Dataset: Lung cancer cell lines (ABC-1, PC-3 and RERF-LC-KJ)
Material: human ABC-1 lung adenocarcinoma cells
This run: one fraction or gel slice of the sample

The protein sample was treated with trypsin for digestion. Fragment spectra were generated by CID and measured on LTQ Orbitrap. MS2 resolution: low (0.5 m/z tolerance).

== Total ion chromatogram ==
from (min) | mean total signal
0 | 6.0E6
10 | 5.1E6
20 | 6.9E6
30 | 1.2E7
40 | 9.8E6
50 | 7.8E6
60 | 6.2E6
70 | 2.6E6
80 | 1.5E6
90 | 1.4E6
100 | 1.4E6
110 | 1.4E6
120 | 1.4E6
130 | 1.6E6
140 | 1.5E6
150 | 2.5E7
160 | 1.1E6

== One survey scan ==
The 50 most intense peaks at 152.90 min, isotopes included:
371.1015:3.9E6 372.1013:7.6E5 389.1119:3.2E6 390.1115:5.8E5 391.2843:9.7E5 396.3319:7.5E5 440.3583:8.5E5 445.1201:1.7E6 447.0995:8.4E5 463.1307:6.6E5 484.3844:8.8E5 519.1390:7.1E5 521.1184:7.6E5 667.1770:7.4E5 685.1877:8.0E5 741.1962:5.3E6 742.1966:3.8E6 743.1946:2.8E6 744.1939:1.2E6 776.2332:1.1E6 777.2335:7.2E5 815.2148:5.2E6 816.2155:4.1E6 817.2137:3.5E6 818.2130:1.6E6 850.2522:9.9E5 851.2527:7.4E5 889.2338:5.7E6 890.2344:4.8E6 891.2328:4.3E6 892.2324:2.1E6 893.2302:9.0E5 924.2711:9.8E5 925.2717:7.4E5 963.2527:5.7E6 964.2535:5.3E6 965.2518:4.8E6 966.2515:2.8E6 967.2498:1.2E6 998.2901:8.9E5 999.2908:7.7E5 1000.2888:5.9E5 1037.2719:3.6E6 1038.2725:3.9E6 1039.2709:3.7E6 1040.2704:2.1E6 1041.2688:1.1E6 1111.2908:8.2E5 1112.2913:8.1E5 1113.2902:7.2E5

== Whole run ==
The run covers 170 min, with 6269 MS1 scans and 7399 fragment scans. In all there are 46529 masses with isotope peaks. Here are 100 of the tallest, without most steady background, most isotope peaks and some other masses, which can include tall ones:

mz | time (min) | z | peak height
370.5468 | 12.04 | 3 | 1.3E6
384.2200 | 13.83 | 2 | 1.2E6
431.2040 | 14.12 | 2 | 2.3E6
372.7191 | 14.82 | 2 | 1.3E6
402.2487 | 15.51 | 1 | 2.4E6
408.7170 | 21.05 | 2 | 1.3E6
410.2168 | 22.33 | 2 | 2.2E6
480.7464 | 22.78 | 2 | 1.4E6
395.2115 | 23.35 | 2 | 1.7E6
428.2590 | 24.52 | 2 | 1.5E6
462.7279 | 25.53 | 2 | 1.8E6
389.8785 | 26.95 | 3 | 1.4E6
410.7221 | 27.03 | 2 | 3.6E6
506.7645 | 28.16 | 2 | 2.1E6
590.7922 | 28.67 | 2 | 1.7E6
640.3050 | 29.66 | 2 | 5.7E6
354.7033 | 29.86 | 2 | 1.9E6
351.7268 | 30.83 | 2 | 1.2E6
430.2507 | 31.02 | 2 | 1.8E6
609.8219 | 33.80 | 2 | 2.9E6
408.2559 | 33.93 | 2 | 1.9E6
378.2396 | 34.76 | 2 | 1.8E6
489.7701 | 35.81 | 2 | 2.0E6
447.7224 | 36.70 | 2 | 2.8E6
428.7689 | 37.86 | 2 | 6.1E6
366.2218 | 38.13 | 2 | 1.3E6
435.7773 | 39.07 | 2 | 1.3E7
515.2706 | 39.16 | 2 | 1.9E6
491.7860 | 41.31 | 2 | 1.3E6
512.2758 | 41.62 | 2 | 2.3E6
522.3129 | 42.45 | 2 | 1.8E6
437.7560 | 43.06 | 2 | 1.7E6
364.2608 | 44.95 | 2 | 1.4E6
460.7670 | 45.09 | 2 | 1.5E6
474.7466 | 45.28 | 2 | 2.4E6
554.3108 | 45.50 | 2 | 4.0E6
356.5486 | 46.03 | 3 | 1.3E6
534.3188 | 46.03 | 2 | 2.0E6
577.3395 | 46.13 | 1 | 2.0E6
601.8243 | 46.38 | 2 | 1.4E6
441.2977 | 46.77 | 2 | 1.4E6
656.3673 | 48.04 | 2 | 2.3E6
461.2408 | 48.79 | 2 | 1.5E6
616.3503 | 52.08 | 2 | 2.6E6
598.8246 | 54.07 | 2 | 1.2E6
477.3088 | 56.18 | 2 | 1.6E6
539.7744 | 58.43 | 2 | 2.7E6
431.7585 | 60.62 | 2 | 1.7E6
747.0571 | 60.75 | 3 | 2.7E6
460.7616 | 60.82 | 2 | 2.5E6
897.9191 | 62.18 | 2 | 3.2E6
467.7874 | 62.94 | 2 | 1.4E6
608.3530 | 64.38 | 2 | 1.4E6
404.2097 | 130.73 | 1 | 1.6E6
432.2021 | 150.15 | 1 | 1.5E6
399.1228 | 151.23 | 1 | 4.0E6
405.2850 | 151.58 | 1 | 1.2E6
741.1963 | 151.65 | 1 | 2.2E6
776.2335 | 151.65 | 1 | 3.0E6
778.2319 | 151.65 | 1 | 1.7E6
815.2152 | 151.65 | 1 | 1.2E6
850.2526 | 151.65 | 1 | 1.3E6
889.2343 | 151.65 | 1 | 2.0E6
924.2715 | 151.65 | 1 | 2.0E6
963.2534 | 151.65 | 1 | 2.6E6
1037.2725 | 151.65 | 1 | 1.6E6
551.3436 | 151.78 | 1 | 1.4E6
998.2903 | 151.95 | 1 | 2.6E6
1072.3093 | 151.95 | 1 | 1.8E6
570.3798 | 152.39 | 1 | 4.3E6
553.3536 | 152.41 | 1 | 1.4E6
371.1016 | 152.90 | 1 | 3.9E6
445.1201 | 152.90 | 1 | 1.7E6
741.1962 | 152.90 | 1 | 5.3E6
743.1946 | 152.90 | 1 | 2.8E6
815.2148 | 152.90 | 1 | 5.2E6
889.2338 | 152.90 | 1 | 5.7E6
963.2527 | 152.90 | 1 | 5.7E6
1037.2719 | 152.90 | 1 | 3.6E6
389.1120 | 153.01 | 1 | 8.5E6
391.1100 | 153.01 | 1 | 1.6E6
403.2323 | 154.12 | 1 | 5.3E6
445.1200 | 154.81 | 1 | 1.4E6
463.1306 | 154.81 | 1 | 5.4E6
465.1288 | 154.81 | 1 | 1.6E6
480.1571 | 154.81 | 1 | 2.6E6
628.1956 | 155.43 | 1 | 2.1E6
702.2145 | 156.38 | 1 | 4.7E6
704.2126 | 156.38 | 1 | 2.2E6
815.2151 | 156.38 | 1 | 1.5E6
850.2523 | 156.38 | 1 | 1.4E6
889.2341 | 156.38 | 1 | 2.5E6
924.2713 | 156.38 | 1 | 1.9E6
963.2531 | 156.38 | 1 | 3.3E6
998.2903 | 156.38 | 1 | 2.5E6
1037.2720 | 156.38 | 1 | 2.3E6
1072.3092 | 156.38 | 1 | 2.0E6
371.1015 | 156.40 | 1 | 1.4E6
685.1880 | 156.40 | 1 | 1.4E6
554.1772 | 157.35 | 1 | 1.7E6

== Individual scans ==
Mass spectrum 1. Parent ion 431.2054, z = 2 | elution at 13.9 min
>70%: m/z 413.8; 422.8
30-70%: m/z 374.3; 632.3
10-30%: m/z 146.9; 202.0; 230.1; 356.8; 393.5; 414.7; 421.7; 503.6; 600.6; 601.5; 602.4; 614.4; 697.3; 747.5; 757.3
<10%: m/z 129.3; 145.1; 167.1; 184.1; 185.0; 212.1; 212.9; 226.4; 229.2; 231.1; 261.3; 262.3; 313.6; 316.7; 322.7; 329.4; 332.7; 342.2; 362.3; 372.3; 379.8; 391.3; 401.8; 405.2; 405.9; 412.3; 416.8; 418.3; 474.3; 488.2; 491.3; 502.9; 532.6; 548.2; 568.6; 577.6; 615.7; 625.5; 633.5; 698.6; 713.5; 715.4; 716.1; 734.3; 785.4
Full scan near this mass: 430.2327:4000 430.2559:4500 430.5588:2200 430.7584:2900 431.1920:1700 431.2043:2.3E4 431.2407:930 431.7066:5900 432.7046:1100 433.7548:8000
Likeliest peptide: NDEELNK
Conf.: 98%
Assigned peaks:
632.3 y5
374.3 y3
230.1 b2
202.0 a2
697.3 b6-H2O
747.5 y6
614.4 y5-H2O
261.3 y2
129.3 y1-H2O
715.4 b6
488.2 b4
633.5 y5 isotope
212.1 b2-H2O
342.2 b3-NH3

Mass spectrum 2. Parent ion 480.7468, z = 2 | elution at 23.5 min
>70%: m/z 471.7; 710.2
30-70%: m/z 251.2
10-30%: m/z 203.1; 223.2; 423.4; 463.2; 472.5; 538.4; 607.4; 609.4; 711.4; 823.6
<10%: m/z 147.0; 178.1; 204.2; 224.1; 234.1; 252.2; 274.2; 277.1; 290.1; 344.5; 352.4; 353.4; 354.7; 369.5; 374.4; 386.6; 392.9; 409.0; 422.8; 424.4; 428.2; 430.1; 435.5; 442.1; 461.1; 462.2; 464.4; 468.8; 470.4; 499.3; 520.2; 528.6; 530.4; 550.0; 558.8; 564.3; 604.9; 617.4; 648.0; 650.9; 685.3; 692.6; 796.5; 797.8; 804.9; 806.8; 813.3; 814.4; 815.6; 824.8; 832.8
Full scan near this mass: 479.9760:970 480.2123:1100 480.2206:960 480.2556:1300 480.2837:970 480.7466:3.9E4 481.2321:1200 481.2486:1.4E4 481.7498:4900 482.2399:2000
Likeliest peptide: HLTGEFEK
Conf.: 99%
Assigned peaks:
471.7 precursor-H2O++
710.2 y6
251.2 b2
823.6 y7
223.2 a2
609.4 y5
423.4 y3
538.4 b5
796.5 b7-H2O
352.4 b3
824.8 y7 isotope
814.4 b7

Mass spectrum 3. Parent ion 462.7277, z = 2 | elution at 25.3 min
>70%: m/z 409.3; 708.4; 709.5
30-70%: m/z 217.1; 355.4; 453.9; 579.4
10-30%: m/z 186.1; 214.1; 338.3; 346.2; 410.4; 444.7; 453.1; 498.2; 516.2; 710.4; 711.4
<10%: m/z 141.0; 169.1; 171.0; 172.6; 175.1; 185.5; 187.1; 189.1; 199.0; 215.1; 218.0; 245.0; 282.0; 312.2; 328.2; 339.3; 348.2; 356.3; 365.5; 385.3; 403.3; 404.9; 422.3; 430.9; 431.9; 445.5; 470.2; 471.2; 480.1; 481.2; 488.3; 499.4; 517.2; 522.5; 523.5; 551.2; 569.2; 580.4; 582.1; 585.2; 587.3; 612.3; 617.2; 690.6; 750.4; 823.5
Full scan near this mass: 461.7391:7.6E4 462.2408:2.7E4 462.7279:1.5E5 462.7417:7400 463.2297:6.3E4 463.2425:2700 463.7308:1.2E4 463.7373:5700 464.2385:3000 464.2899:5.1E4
Likeliest peptide: TDEGIAYR
Conf.: 99%
Assigned peaks:
409.3 y3
708.4 y6
453.9 precursor-H2O++
579.4 y5
217.1 b2
516.2 b5
346.2 b3
338.3 y2
410.4 y3 isotope
522.5 y4
403.3 b4
587.3 b6
488.3 a5
569.2 b6-H2O
517.2 b5 isotope
189.1 a2
175.1 y1
328.2 b3-H2O
385.3 b4-H2O
580.4 y5 isotope
823.5 y7
750.4 b7
523.5 y4 isotope

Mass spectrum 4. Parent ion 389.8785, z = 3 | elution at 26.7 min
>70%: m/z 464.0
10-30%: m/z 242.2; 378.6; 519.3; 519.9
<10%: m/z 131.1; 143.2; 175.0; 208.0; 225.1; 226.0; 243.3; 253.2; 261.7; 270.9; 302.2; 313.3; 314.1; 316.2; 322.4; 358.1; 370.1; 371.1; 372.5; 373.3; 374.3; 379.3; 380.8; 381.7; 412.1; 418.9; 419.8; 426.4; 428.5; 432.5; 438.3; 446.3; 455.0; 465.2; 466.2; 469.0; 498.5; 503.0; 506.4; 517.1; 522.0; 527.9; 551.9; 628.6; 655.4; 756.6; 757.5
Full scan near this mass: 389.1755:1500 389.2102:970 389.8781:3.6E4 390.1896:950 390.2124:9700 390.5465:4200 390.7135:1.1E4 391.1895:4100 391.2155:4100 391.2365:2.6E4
Likeliest peptide: LQAVTDDHIR
Conf.: 99%
Assigned peaks:
464.0 y8++
242.2 b2
378.6 y6++
225.1 b2-NH3
428.5 y7++
270.9 y4++
527.9 y9++
372.5 b7++
313.3 b3
756.6 y6
655.4 y5
757.5 y6 isotope

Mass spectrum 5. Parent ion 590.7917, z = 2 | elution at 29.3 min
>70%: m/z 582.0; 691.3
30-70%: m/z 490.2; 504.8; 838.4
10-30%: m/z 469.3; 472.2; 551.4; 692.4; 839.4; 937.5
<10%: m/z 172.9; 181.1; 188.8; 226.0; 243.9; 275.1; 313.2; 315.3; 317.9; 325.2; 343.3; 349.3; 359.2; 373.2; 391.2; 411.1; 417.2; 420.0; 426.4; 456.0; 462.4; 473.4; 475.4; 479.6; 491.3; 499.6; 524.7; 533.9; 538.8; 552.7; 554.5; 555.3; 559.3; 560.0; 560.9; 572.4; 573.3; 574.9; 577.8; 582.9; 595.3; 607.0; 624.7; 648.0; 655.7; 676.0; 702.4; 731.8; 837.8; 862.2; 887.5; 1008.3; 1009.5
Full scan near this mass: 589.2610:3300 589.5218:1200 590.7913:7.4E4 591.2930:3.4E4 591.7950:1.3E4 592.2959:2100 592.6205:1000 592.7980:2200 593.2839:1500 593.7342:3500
Likeliest peptide: ATAVM(ox)PDGQFK
Conf.: 99%
Assigned peaks:
691.3 y6
582.0 precursor-H2O++
838.4 y7
490.2 b5
504.8 y9++
839.4 y7 isotope
692.4 y6 isotope
469.3 y8++
472.2 b5-H2O
937.5 y8
343.3 b4
559.3 a6
315.3 a4
491.3 b5 isotope
555.3 y10++
887.5 b9
325.2 b4-H2O

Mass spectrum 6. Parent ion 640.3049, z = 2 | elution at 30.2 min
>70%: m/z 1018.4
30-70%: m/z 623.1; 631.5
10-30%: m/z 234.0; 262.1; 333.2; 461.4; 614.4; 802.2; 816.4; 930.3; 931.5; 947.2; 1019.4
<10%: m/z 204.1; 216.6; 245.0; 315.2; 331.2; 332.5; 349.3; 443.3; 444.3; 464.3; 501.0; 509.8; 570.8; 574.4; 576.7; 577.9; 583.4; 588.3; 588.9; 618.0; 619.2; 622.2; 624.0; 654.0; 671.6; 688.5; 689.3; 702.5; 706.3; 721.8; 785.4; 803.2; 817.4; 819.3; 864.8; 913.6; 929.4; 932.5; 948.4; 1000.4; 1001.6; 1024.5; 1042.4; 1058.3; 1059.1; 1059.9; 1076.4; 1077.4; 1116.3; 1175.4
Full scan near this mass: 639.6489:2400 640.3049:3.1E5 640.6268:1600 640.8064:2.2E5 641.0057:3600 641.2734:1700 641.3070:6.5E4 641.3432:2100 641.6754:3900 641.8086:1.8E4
Likeliest peptide: NFSDNQLQEGK
Conf.: 99%
Assigned peaks:
1018.4 y9
631.5 precursor-H2O++
931.5 y8
1019.4 y9 isotope
234.0 a2
262.1 b2
333.2 y3
802.2 b7-NH3
816.4 y7
461.4 y4
947.2 b8
930.3 b8-NH3
583.4 y10++
1000.4 y9-H2O
315.2 y3-H2O
574.4 y5
331.2 b3-H2O
702.5 y6
204.1 y2
1076.4 b9
444.3 y4-NH3
817.4 y7 isotope
245.0 b2-NH3
1001.6 y9-H2O isotope
706.3 b6
819.3 b7
932.5 y8 isotope
803.2 b7-NH3 isotope
464.3 b4
349.3 b3
929.4 b8-H2O
948.4 b8 isotope
1116.3 b10-NH3
443.3 y4-H2O
1077.4 b9 isotope
1058.3 b9-H2O
509.8 y9++

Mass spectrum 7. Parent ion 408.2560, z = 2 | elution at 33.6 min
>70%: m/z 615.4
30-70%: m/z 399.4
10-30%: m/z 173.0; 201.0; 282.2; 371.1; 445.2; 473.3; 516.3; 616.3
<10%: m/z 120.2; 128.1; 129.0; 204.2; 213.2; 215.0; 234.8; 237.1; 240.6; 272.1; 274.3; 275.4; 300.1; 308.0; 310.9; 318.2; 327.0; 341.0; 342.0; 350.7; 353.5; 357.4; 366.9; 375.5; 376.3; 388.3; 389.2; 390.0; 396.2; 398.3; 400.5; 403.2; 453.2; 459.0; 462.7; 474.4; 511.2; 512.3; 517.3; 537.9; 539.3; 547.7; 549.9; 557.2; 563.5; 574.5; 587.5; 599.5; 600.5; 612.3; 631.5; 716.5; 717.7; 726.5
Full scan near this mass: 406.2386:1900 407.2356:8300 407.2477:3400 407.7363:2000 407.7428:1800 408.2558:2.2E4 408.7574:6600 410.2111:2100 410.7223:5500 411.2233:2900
Likeliest peptide: VTVAGLAGK
Conf.: 99%
Assigned peaks:
615.4 y7
399.4 precursor-H2O++
201.0 b2
516.3 y6
445.2 y5
282.2 b3-H2O
173.0 a2
371.1 b4
616.3 y7 isotope
716.5 y8
517.3 y6 isotope
717.7 y8 isotope
272.1 a3
300.1 b3
204.2 y2
612.3 b7
388.3 y4

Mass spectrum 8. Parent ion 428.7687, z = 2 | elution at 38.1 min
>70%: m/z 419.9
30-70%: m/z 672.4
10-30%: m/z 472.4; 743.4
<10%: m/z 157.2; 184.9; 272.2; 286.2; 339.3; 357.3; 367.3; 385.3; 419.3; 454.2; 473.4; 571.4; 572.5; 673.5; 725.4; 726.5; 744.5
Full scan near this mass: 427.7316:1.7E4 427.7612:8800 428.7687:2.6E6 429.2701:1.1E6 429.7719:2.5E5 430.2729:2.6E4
Likeliest peptide: VTIASLPR
Conf.: 65%
Assigned peaks:
419.9 precursor-H2O++
472.4 y4 or b5
286.2 a3
272.2 y2
157.2 y1-H2O

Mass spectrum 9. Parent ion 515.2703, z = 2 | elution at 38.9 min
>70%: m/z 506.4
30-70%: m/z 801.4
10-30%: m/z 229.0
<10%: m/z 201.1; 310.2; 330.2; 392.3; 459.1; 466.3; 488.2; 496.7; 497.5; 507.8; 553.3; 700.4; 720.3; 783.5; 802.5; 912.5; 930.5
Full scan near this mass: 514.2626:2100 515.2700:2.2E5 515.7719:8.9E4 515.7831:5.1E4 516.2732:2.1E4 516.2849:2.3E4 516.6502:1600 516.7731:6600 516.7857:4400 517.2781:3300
Likeliest peptide: VETFSGVYK
Conf.: 99%
Assigned peaks:
506.4 precursor-H2O++
801.4 y7
229.0 b2
700.4 y6
802.5 y7 isotope
201.1 a2
553.3 y5
930.5 y8
783.5 y7-H2O
720.3 b7
310.2 y2

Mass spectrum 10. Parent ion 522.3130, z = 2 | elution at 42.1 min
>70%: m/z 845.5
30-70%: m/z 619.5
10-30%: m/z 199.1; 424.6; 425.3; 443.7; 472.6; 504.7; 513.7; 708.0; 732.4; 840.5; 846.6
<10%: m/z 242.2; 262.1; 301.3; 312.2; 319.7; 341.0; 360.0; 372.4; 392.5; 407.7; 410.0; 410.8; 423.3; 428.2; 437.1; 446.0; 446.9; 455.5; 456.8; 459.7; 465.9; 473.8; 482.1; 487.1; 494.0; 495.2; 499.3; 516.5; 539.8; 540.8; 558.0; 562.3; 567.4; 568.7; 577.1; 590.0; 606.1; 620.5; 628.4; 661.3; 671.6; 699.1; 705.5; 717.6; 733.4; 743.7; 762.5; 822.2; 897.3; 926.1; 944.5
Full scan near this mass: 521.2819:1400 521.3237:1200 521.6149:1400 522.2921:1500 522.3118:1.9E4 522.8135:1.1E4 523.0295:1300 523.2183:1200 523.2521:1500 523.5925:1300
Likeliest peptide: VVLIGDSGVGK
Conf.: 99%
Assigned peaks:
845.5 y9
619.5 y7
732.4 y8
846.6 y9 isotope
425.3 b4
199.1 b2
840.5 b9
482.1 b5
562.3 y6
733.4 y8 isotope
312.2 b3
944.5 y10
620.5 y7 isotope

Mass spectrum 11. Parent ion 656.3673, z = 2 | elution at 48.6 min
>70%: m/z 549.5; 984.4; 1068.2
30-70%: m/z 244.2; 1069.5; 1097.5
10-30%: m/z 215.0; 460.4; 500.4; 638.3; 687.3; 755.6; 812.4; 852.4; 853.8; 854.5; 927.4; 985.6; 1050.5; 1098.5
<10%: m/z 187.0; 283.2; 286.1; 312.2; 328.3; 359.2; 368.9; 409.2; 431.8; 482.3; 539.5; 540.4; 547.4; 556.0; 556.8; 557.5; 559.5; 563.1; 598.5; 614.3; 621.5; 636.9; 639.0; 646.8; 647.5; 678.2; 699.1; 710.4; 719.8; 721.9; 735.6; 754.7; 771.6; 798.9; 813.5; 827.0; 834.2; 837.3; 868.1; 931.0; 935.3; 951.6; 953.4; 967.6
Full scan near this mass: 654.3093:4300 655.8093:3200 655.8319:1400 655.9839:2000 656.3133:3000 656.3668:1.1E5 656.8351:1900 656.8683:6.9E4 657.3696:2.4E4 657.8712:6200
Likeliest peptide: TLLGDGPVVTDPK
Conf.: 99%
Assigned peaks:
549.5 y11++
1068.2 b11
984.4 y10
1097.5 y11
244.2 y2
812.4 y8
927.4 y9
500.4 b5
852.4 b9
460.4 y4
755.6 y7
1050.5 b11-H2O
215.0 b2
1098.5 y11 isotope
985.6 y10 isotope
540.4 y11-H2O++
953.4 b10
187.0 a2
935.3 b10-H2O
647.5 precursor-H2O++
813.5 y8 isotope
328.3 b3
482.3 b5-H2O
359.2 y3

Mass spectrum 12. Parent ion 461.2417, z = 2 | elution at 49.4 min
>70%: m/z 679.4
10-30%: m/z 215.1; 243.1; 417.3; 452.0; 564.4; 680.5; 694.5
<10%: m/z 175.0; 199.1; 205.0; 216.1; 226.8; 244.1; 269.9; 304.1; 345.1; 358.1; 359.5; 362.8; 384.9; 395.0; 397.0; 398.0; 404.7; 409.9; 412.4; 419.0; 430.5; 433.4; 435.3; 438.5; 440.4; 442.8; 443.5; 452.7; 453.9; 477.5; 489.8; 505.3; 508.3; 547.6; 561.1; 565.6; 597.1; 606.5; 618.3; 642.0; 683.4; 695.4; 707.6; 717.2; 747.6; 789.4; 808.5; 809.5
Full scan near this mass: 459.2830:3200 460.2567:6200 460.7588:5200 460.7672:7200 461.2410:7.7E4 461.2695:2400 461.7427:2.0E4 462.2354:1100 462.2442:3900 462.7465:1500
Likeliest peptide: IEDFLER
Conf.: 99%
Assigned peaks:
679.4 y5
243.1 b2
680.5 y5 isotope
215.1 a2
452.0 precursor-H2O++
417.3 y3
564.4 y4
304.1 y2
808.5 y6
404.7 y6++
505.3 b4
358.1 b3
565.6 y4 isotope

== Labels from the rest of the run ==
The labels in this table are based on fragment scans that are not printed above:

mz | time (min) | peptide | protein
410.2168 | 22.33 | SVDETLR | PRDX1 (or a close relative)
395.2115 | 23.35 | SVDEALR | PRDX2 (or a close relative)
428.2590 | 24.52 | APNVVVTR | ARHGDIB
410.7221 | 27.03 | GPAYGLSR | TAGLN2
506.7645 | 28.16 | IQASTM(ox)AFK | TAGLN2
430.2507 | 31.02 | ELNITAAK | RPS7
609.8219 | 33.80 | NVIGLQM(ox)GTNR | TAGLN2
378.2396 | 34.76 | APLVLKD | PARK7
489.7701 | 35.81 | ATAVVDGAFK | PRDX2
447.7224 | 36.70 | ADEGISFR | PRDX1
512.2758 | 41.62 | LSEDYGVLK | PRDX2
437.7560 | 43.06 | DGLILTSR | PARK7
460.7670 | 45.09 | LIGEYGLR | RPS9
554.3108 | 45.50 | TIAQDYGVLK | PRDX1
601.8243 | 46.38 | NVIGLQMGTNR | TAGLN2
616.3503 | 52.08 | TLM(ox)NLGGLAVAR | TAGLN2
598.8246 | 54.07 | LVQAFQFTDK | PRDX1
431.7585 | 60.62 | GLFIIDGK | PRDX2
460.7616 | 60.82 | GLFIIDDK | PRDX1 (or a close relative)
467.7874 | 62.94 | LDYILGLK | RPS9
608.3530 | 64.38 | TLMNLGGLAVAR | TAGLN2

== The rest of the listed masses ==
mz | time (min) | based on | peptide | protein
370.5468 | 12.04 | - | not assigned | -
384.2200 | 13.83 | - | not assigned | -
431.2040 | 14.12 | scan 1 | NDEELNK | H2AX (or a close relative)
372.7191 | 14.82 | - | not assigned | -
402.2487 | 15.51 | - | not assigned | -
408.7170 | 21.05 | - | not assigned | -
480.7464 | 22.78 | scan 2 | HLTGEFEK | RAN
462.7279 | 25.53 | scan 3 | TDEGIAYR | PRDX2
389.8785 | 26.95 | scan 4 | LQAVTDDHIR | BLVRB
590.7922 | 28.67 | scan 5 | ATAVM(ox)PDGQFK | PRDX1
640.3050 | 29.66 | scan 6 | NFSDNQLQEGK | TAGLN2
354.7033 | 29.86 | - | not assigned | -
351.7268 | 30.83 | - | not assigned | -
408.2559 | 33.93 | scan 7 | VTVAGLAGK | PARK7
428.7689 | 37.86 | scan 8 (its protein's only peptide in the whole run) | VTIASLPR (uncertain) | IRAG2, if the peptide is right (rests on one peptide)
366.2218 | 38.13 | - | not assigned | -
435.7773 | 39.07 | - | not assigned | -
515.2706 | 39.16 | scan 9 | VETFSGVYK | RPS7
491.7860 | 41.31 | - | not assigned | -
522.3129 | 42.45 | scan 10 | VVLIGDSGVGK | RAB11B (or a close relative)
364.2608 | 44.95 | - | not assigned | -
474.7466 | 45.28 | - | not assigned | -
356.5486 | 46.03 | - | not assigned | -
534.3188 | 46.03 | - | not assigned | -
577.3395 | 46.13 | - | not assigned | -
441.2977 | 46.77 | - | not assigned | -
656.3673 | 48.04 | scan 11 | TLLGDGPVVTDPK | ARHGDIB
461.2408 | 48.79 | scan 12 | IEDFLER | RPS9
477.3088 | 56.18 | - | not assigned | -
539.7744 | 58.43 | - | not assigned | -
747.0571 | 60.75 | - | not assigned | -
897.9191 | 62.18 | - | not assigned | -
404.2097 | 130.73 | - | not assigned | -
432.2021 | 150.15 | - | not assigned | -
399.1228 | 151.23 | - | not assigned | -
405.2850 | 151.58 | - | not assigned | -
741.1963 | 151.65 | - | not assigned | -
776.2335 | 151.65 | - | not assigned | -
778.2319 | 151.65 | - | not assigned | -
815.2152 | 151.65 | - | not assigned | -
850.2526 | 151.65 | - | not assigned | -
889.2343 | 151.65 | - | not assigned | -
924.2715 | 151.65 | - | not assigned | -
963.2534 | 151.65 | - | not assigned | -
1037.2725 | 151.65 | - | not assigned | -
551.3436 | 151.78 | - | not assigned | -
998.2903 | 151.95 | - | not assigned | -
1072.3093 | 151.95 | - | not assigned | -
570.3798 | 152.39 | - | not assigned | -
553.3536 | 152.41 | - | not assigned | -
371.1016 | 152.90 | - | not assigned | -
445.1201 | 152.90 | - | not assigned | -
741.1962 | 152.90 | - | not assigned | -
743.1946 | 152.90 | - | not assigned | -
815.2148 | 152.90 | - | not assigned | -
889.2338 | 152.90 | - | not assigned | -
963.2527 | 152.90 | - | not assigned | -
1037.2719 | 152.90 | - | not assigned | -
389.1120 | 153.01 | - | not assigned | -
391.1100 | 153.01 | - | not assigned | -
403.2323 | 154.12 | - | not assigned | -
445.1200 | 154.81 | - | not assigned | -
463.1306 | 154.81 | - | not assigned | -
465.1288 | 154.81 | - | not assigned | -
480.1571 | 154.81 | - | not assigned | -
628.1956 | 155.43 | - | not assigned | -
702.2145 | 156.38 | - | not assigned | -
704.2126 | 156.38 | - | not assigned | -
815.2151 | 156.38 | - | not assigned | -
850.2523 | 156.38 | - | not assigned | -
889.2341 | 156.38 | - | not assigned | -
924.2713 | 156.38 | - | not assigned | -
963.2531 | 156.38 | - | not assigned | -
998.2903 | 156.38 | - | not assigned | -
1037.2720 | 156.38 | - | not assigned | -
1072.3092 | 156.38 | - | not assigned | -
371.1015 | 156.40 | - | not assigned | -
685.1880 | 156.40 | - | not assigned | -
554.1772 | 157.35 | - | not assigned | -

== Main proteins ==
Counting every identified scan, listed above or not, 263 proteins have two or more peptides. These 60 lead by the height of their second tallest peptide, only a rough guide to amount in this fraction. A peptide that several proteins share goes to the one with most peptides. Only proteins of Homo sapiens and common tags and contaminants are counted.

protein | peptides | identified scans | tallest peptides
Peroxiredoxin-1 (PRDX1, Q06830) | 11 | 48 | 4.8E6 4.0E6 2.8E6
Transgelin-2 (TAGLN2, P37802) | 15 | 88 | 5.7E6 3.6E6 2.9E6
Histone H2AX (H2AX, P16104) | 5 | 14 | 4.8E6 3.5E6 2.3E6
Trypsin (P00761, Sus scrofa), a common contaminant | 8 | 22 | 1.0E7 2.0E6 1.1E6
Peroxiredoxin-2 (PRDX2, P32119) | 6 | 11 | 2.3E6 2.0E6 1.8E6
Parkinson disease protein 7 (PARK7, Q99497) | 9 | 23 | 1.9E6 1.8E6 1.7E6
Small ribosomal subunit protein eS7 (RPS7, P62081) | 5 | 6 | 1.9E6 1.8E6 6.8E5
Small ribosomal subunit protein uS4 (RPS9, P46781) | 11 | 20 | 1.7E6 1.6E6 1.5E6
Rho GDP-dissociation inhibitor 2 (ARHGDIB, P52566) | 10 | 34 | 2.3E6 1.5E6 1.0E6
GTP-binding nuclear protein Ran (RAN, P62826) | 7 | 13 | 1.9E6 1.4E6 1.3E6
Ras-related protein Rab-1A (RAB1A, P62820) | 12 | 26 | 2.9E6 1.1E6 8.8E5
Ras-related protein Rab-11B (RAB11B, Q15907) | 11 | 20 | 1.8E6 1.0E6 7.1E5
Small ribosomal subunit protein uS7 (RPS5, P46782) | 6 | 9 | 3.0E6 9.3E5 7.1E5
Translationally-controlled tumor protein (TPT1, P13693) | 5 | 12 | 1.1E6 6.3E5 3.9E5
Acyl-protein thioesterase 1 (LYPLA1, O75608) | 3 | 3 | 6.1E5 5.4E5 3.0E5
Membrane-associated progesterone receptor component 1 (PGRMC1, O00264) | 9 | 16 | 7.9E5 4.7E5 3.7E5
Protein FAM3C (FAM3C, Q92520) | 10 | 20 | 8.2E5 4.6E5 4.2E5
Ras-related protein Rab-7a (RAB7A, P51149) | 10 | 14 | 5.9E5 4.5E5 3.7E5
Large ribosomal subunit protein eL18 (RPL18, Q07020) | 3 | 5 | 5.8E5 4.4E5 0
Thioredoxin-dependent peroxide reductase, mitochondrial (PRDX3, P30048) | 6 | 8 | 6.3E5 4.3E5 1.9E5
UMP-CMP kinase (CMPK1, P30085) | 11 | 19 | 6.3E5 4.1E5 2.4E5
ATP synthase peripheral stalk subunit d, mitochondrial (ATP5PD, O75947) | 8 | 8 | 5.5E5 3.9E5 2.7E5
Flavin reductase (NADPH) (BLVRB, P30043) | 6 | 15 | 1.4E6 3.8E5 3.3E5
Adenylate kinase isoenzyme 1 (AK1, P00568) | 7 | 10 | 4.4E5 3.8E5 3.3E5
Jupiter microtubule associated homolog 1 (JPT1, Q9UK76) | 5 | 10 | 7.5E5 3.8E5 1.3E5
Lactoylglutathione lyase (GLO1, Q04760) | 6 | 10 | 5.5E5 3.5E5 2.7E5
ATP synthase peripheral stalk subunit OSCP, mitochondrial (ATP5PO, P48047) | 6 | 7 | 3.7E5 3.5E5 2.9E5
Phosphatidylethanolamine-binding protein 1 (PEBP1, P30086) | 5 | 9 | 3.6E5 3.1E5 2.5E5
Galectin-3 (LGALS3, P17931) | 6 | 21 | 3.1E5 3.0E5 2.4E5
Proteasome subunit beta type-8 (PSMB8, P28062) | 5 | 8 | 3.7E5 3.0E5 2.8E5
Tumor protein D52 (TPD52, P55327) | 8 | 9 | 4.3E5 2.9E5 2.3E5
Transforming protein RhoA (RHOA, P61586) | 6 | 6 | 3.4E5 2.9E5 2.3E5
Thymidylate kinase (DTYMK, P23919) | 7 | 9 | 2.8E5 2.7E5 1.8E5
Triosephosphate isomerase (TPI1, P60174) | 7 | 12 | 3.0E5 2.6E5 1.8E5
Protein cholesin (CHLSN, Q9BRJ6) | 6 | 9 | 2.7E5 2.6E5 2.2E5
Proteasome subunit beta type-1 (PSMB1, P20618) | 5 | 8 | 2.6E5 2.6E5 2.2E5
Mucin-1 (MUC1, P15941) | 5 | 7 | 2.7E5 2.6E5 2.0E4
Prefoldin subunit 3 (VBP1, P61758) | 5 | 7 | 3.4E5 2.6E5 1.9E5
GrpE protein homolog 1, mitochondrial (GRPEL1, Q9HAV7) | 5 | 6 | 2.9E5 2.5E5 1.9E5
Ras-related protein Rab-6A (RAB6A, P20340) | 8 | 13 | 5.5E5 2.4E5 1.4E5
Cysteine-rich protein 2 (CRIP2, P52943) | 9 | 11 | 8.4E5 2.4E5 1.6E5
Ubiquitin-ribosomal protein eL40 fusion protein (UBA52, P62987) (or a close relative) | 3 | 8 | 2.3E6 2.4E5 8.0E4
Ras-related protein Rab-2A (RAB2A, P61019) | 10 | 15 | 4.7E5 2.3E5 1.7E5
Cofilin-1 (CFL1, P23528) | 4 | 4 | 2.2E5 2.2E5 2.0E5
Superoxide dismutase [Mn], mitochondrial (SOD2, P04179) | 4 | 4 | 2.5E5 2.1E5 7.3E4
Putative protein-lysine deacylase ABHD14B (ABHD14B, Q96IU4) | 5 | 7 | 2.6E5 2.0E5 1.5E5
Ras-related protein Rab-10 (RAB10, P61026) | 5 | 6 | 2.5E5 1.8E5 9.0E4
Proteasome subunit beta type-2 (PSMB2, P49721) | 3 | 5 | 2.4E5 1.8E5 1.5E5
Histone H2B type 1-D (H2BC5, P58876) (or a close relative) | 3 | 3 | 4.6E5 1.8E5 7.4E4
Glutathione S-transferase kappa 1 (GSTK1, Q9Y2Q3) | 6 | 8 | 2.0E5 1.7E5 1.3E5
Vesicle-trafficking protein SEC22b (SEC22B, O75396) | 6 | 7 | 2.1E5 1.7E5 1.4E5
Elongation factor 1-alpha 1 (EEF1A1, P68104) (or a close relative) | 4 | 7 | 2.0E5 1.7E5 2.2E4
Ubiquitin-conjugating enzyme E2 N (UBE2N, P61088) | 3 | 3 | 2.0E5 1.7E5 1.4E4
Calreticulin (CALR, P27797) | 10 | 10 | 2.0E5 1.5E5 1.1E5
Large ribosomal subunit protein uL6 (RPL9, P32969) | 5 | 10 | 4.9E5 1.5E5 7.6E4
Large ribosomal subunit protein uL16 (RPL10, P27635) | 4 | 10 | 2.8E5 1.5E5 3.8E4
Proteasome subunit beta type-5 (PSMB5, P28074) | 6 | 7 | 1.7E5 1.4E5 1.0E5
Proteasome subunit beta type-6 (PSMB6, P28072) | 4 | 4 | 3.3E5 1.4E5 1.0E5
NADH dehydrogenase [ubiquinone] flavoprotein 2, mitochondrial (NDUFV2, P19404) | 7 | 9 | 1.8E5 1.3E5 1.2E5
Proteasome subunit alpha type-2 (PSMA2, P25787) | 7 | 8 | 1.8E5 1.3E5 9.3E4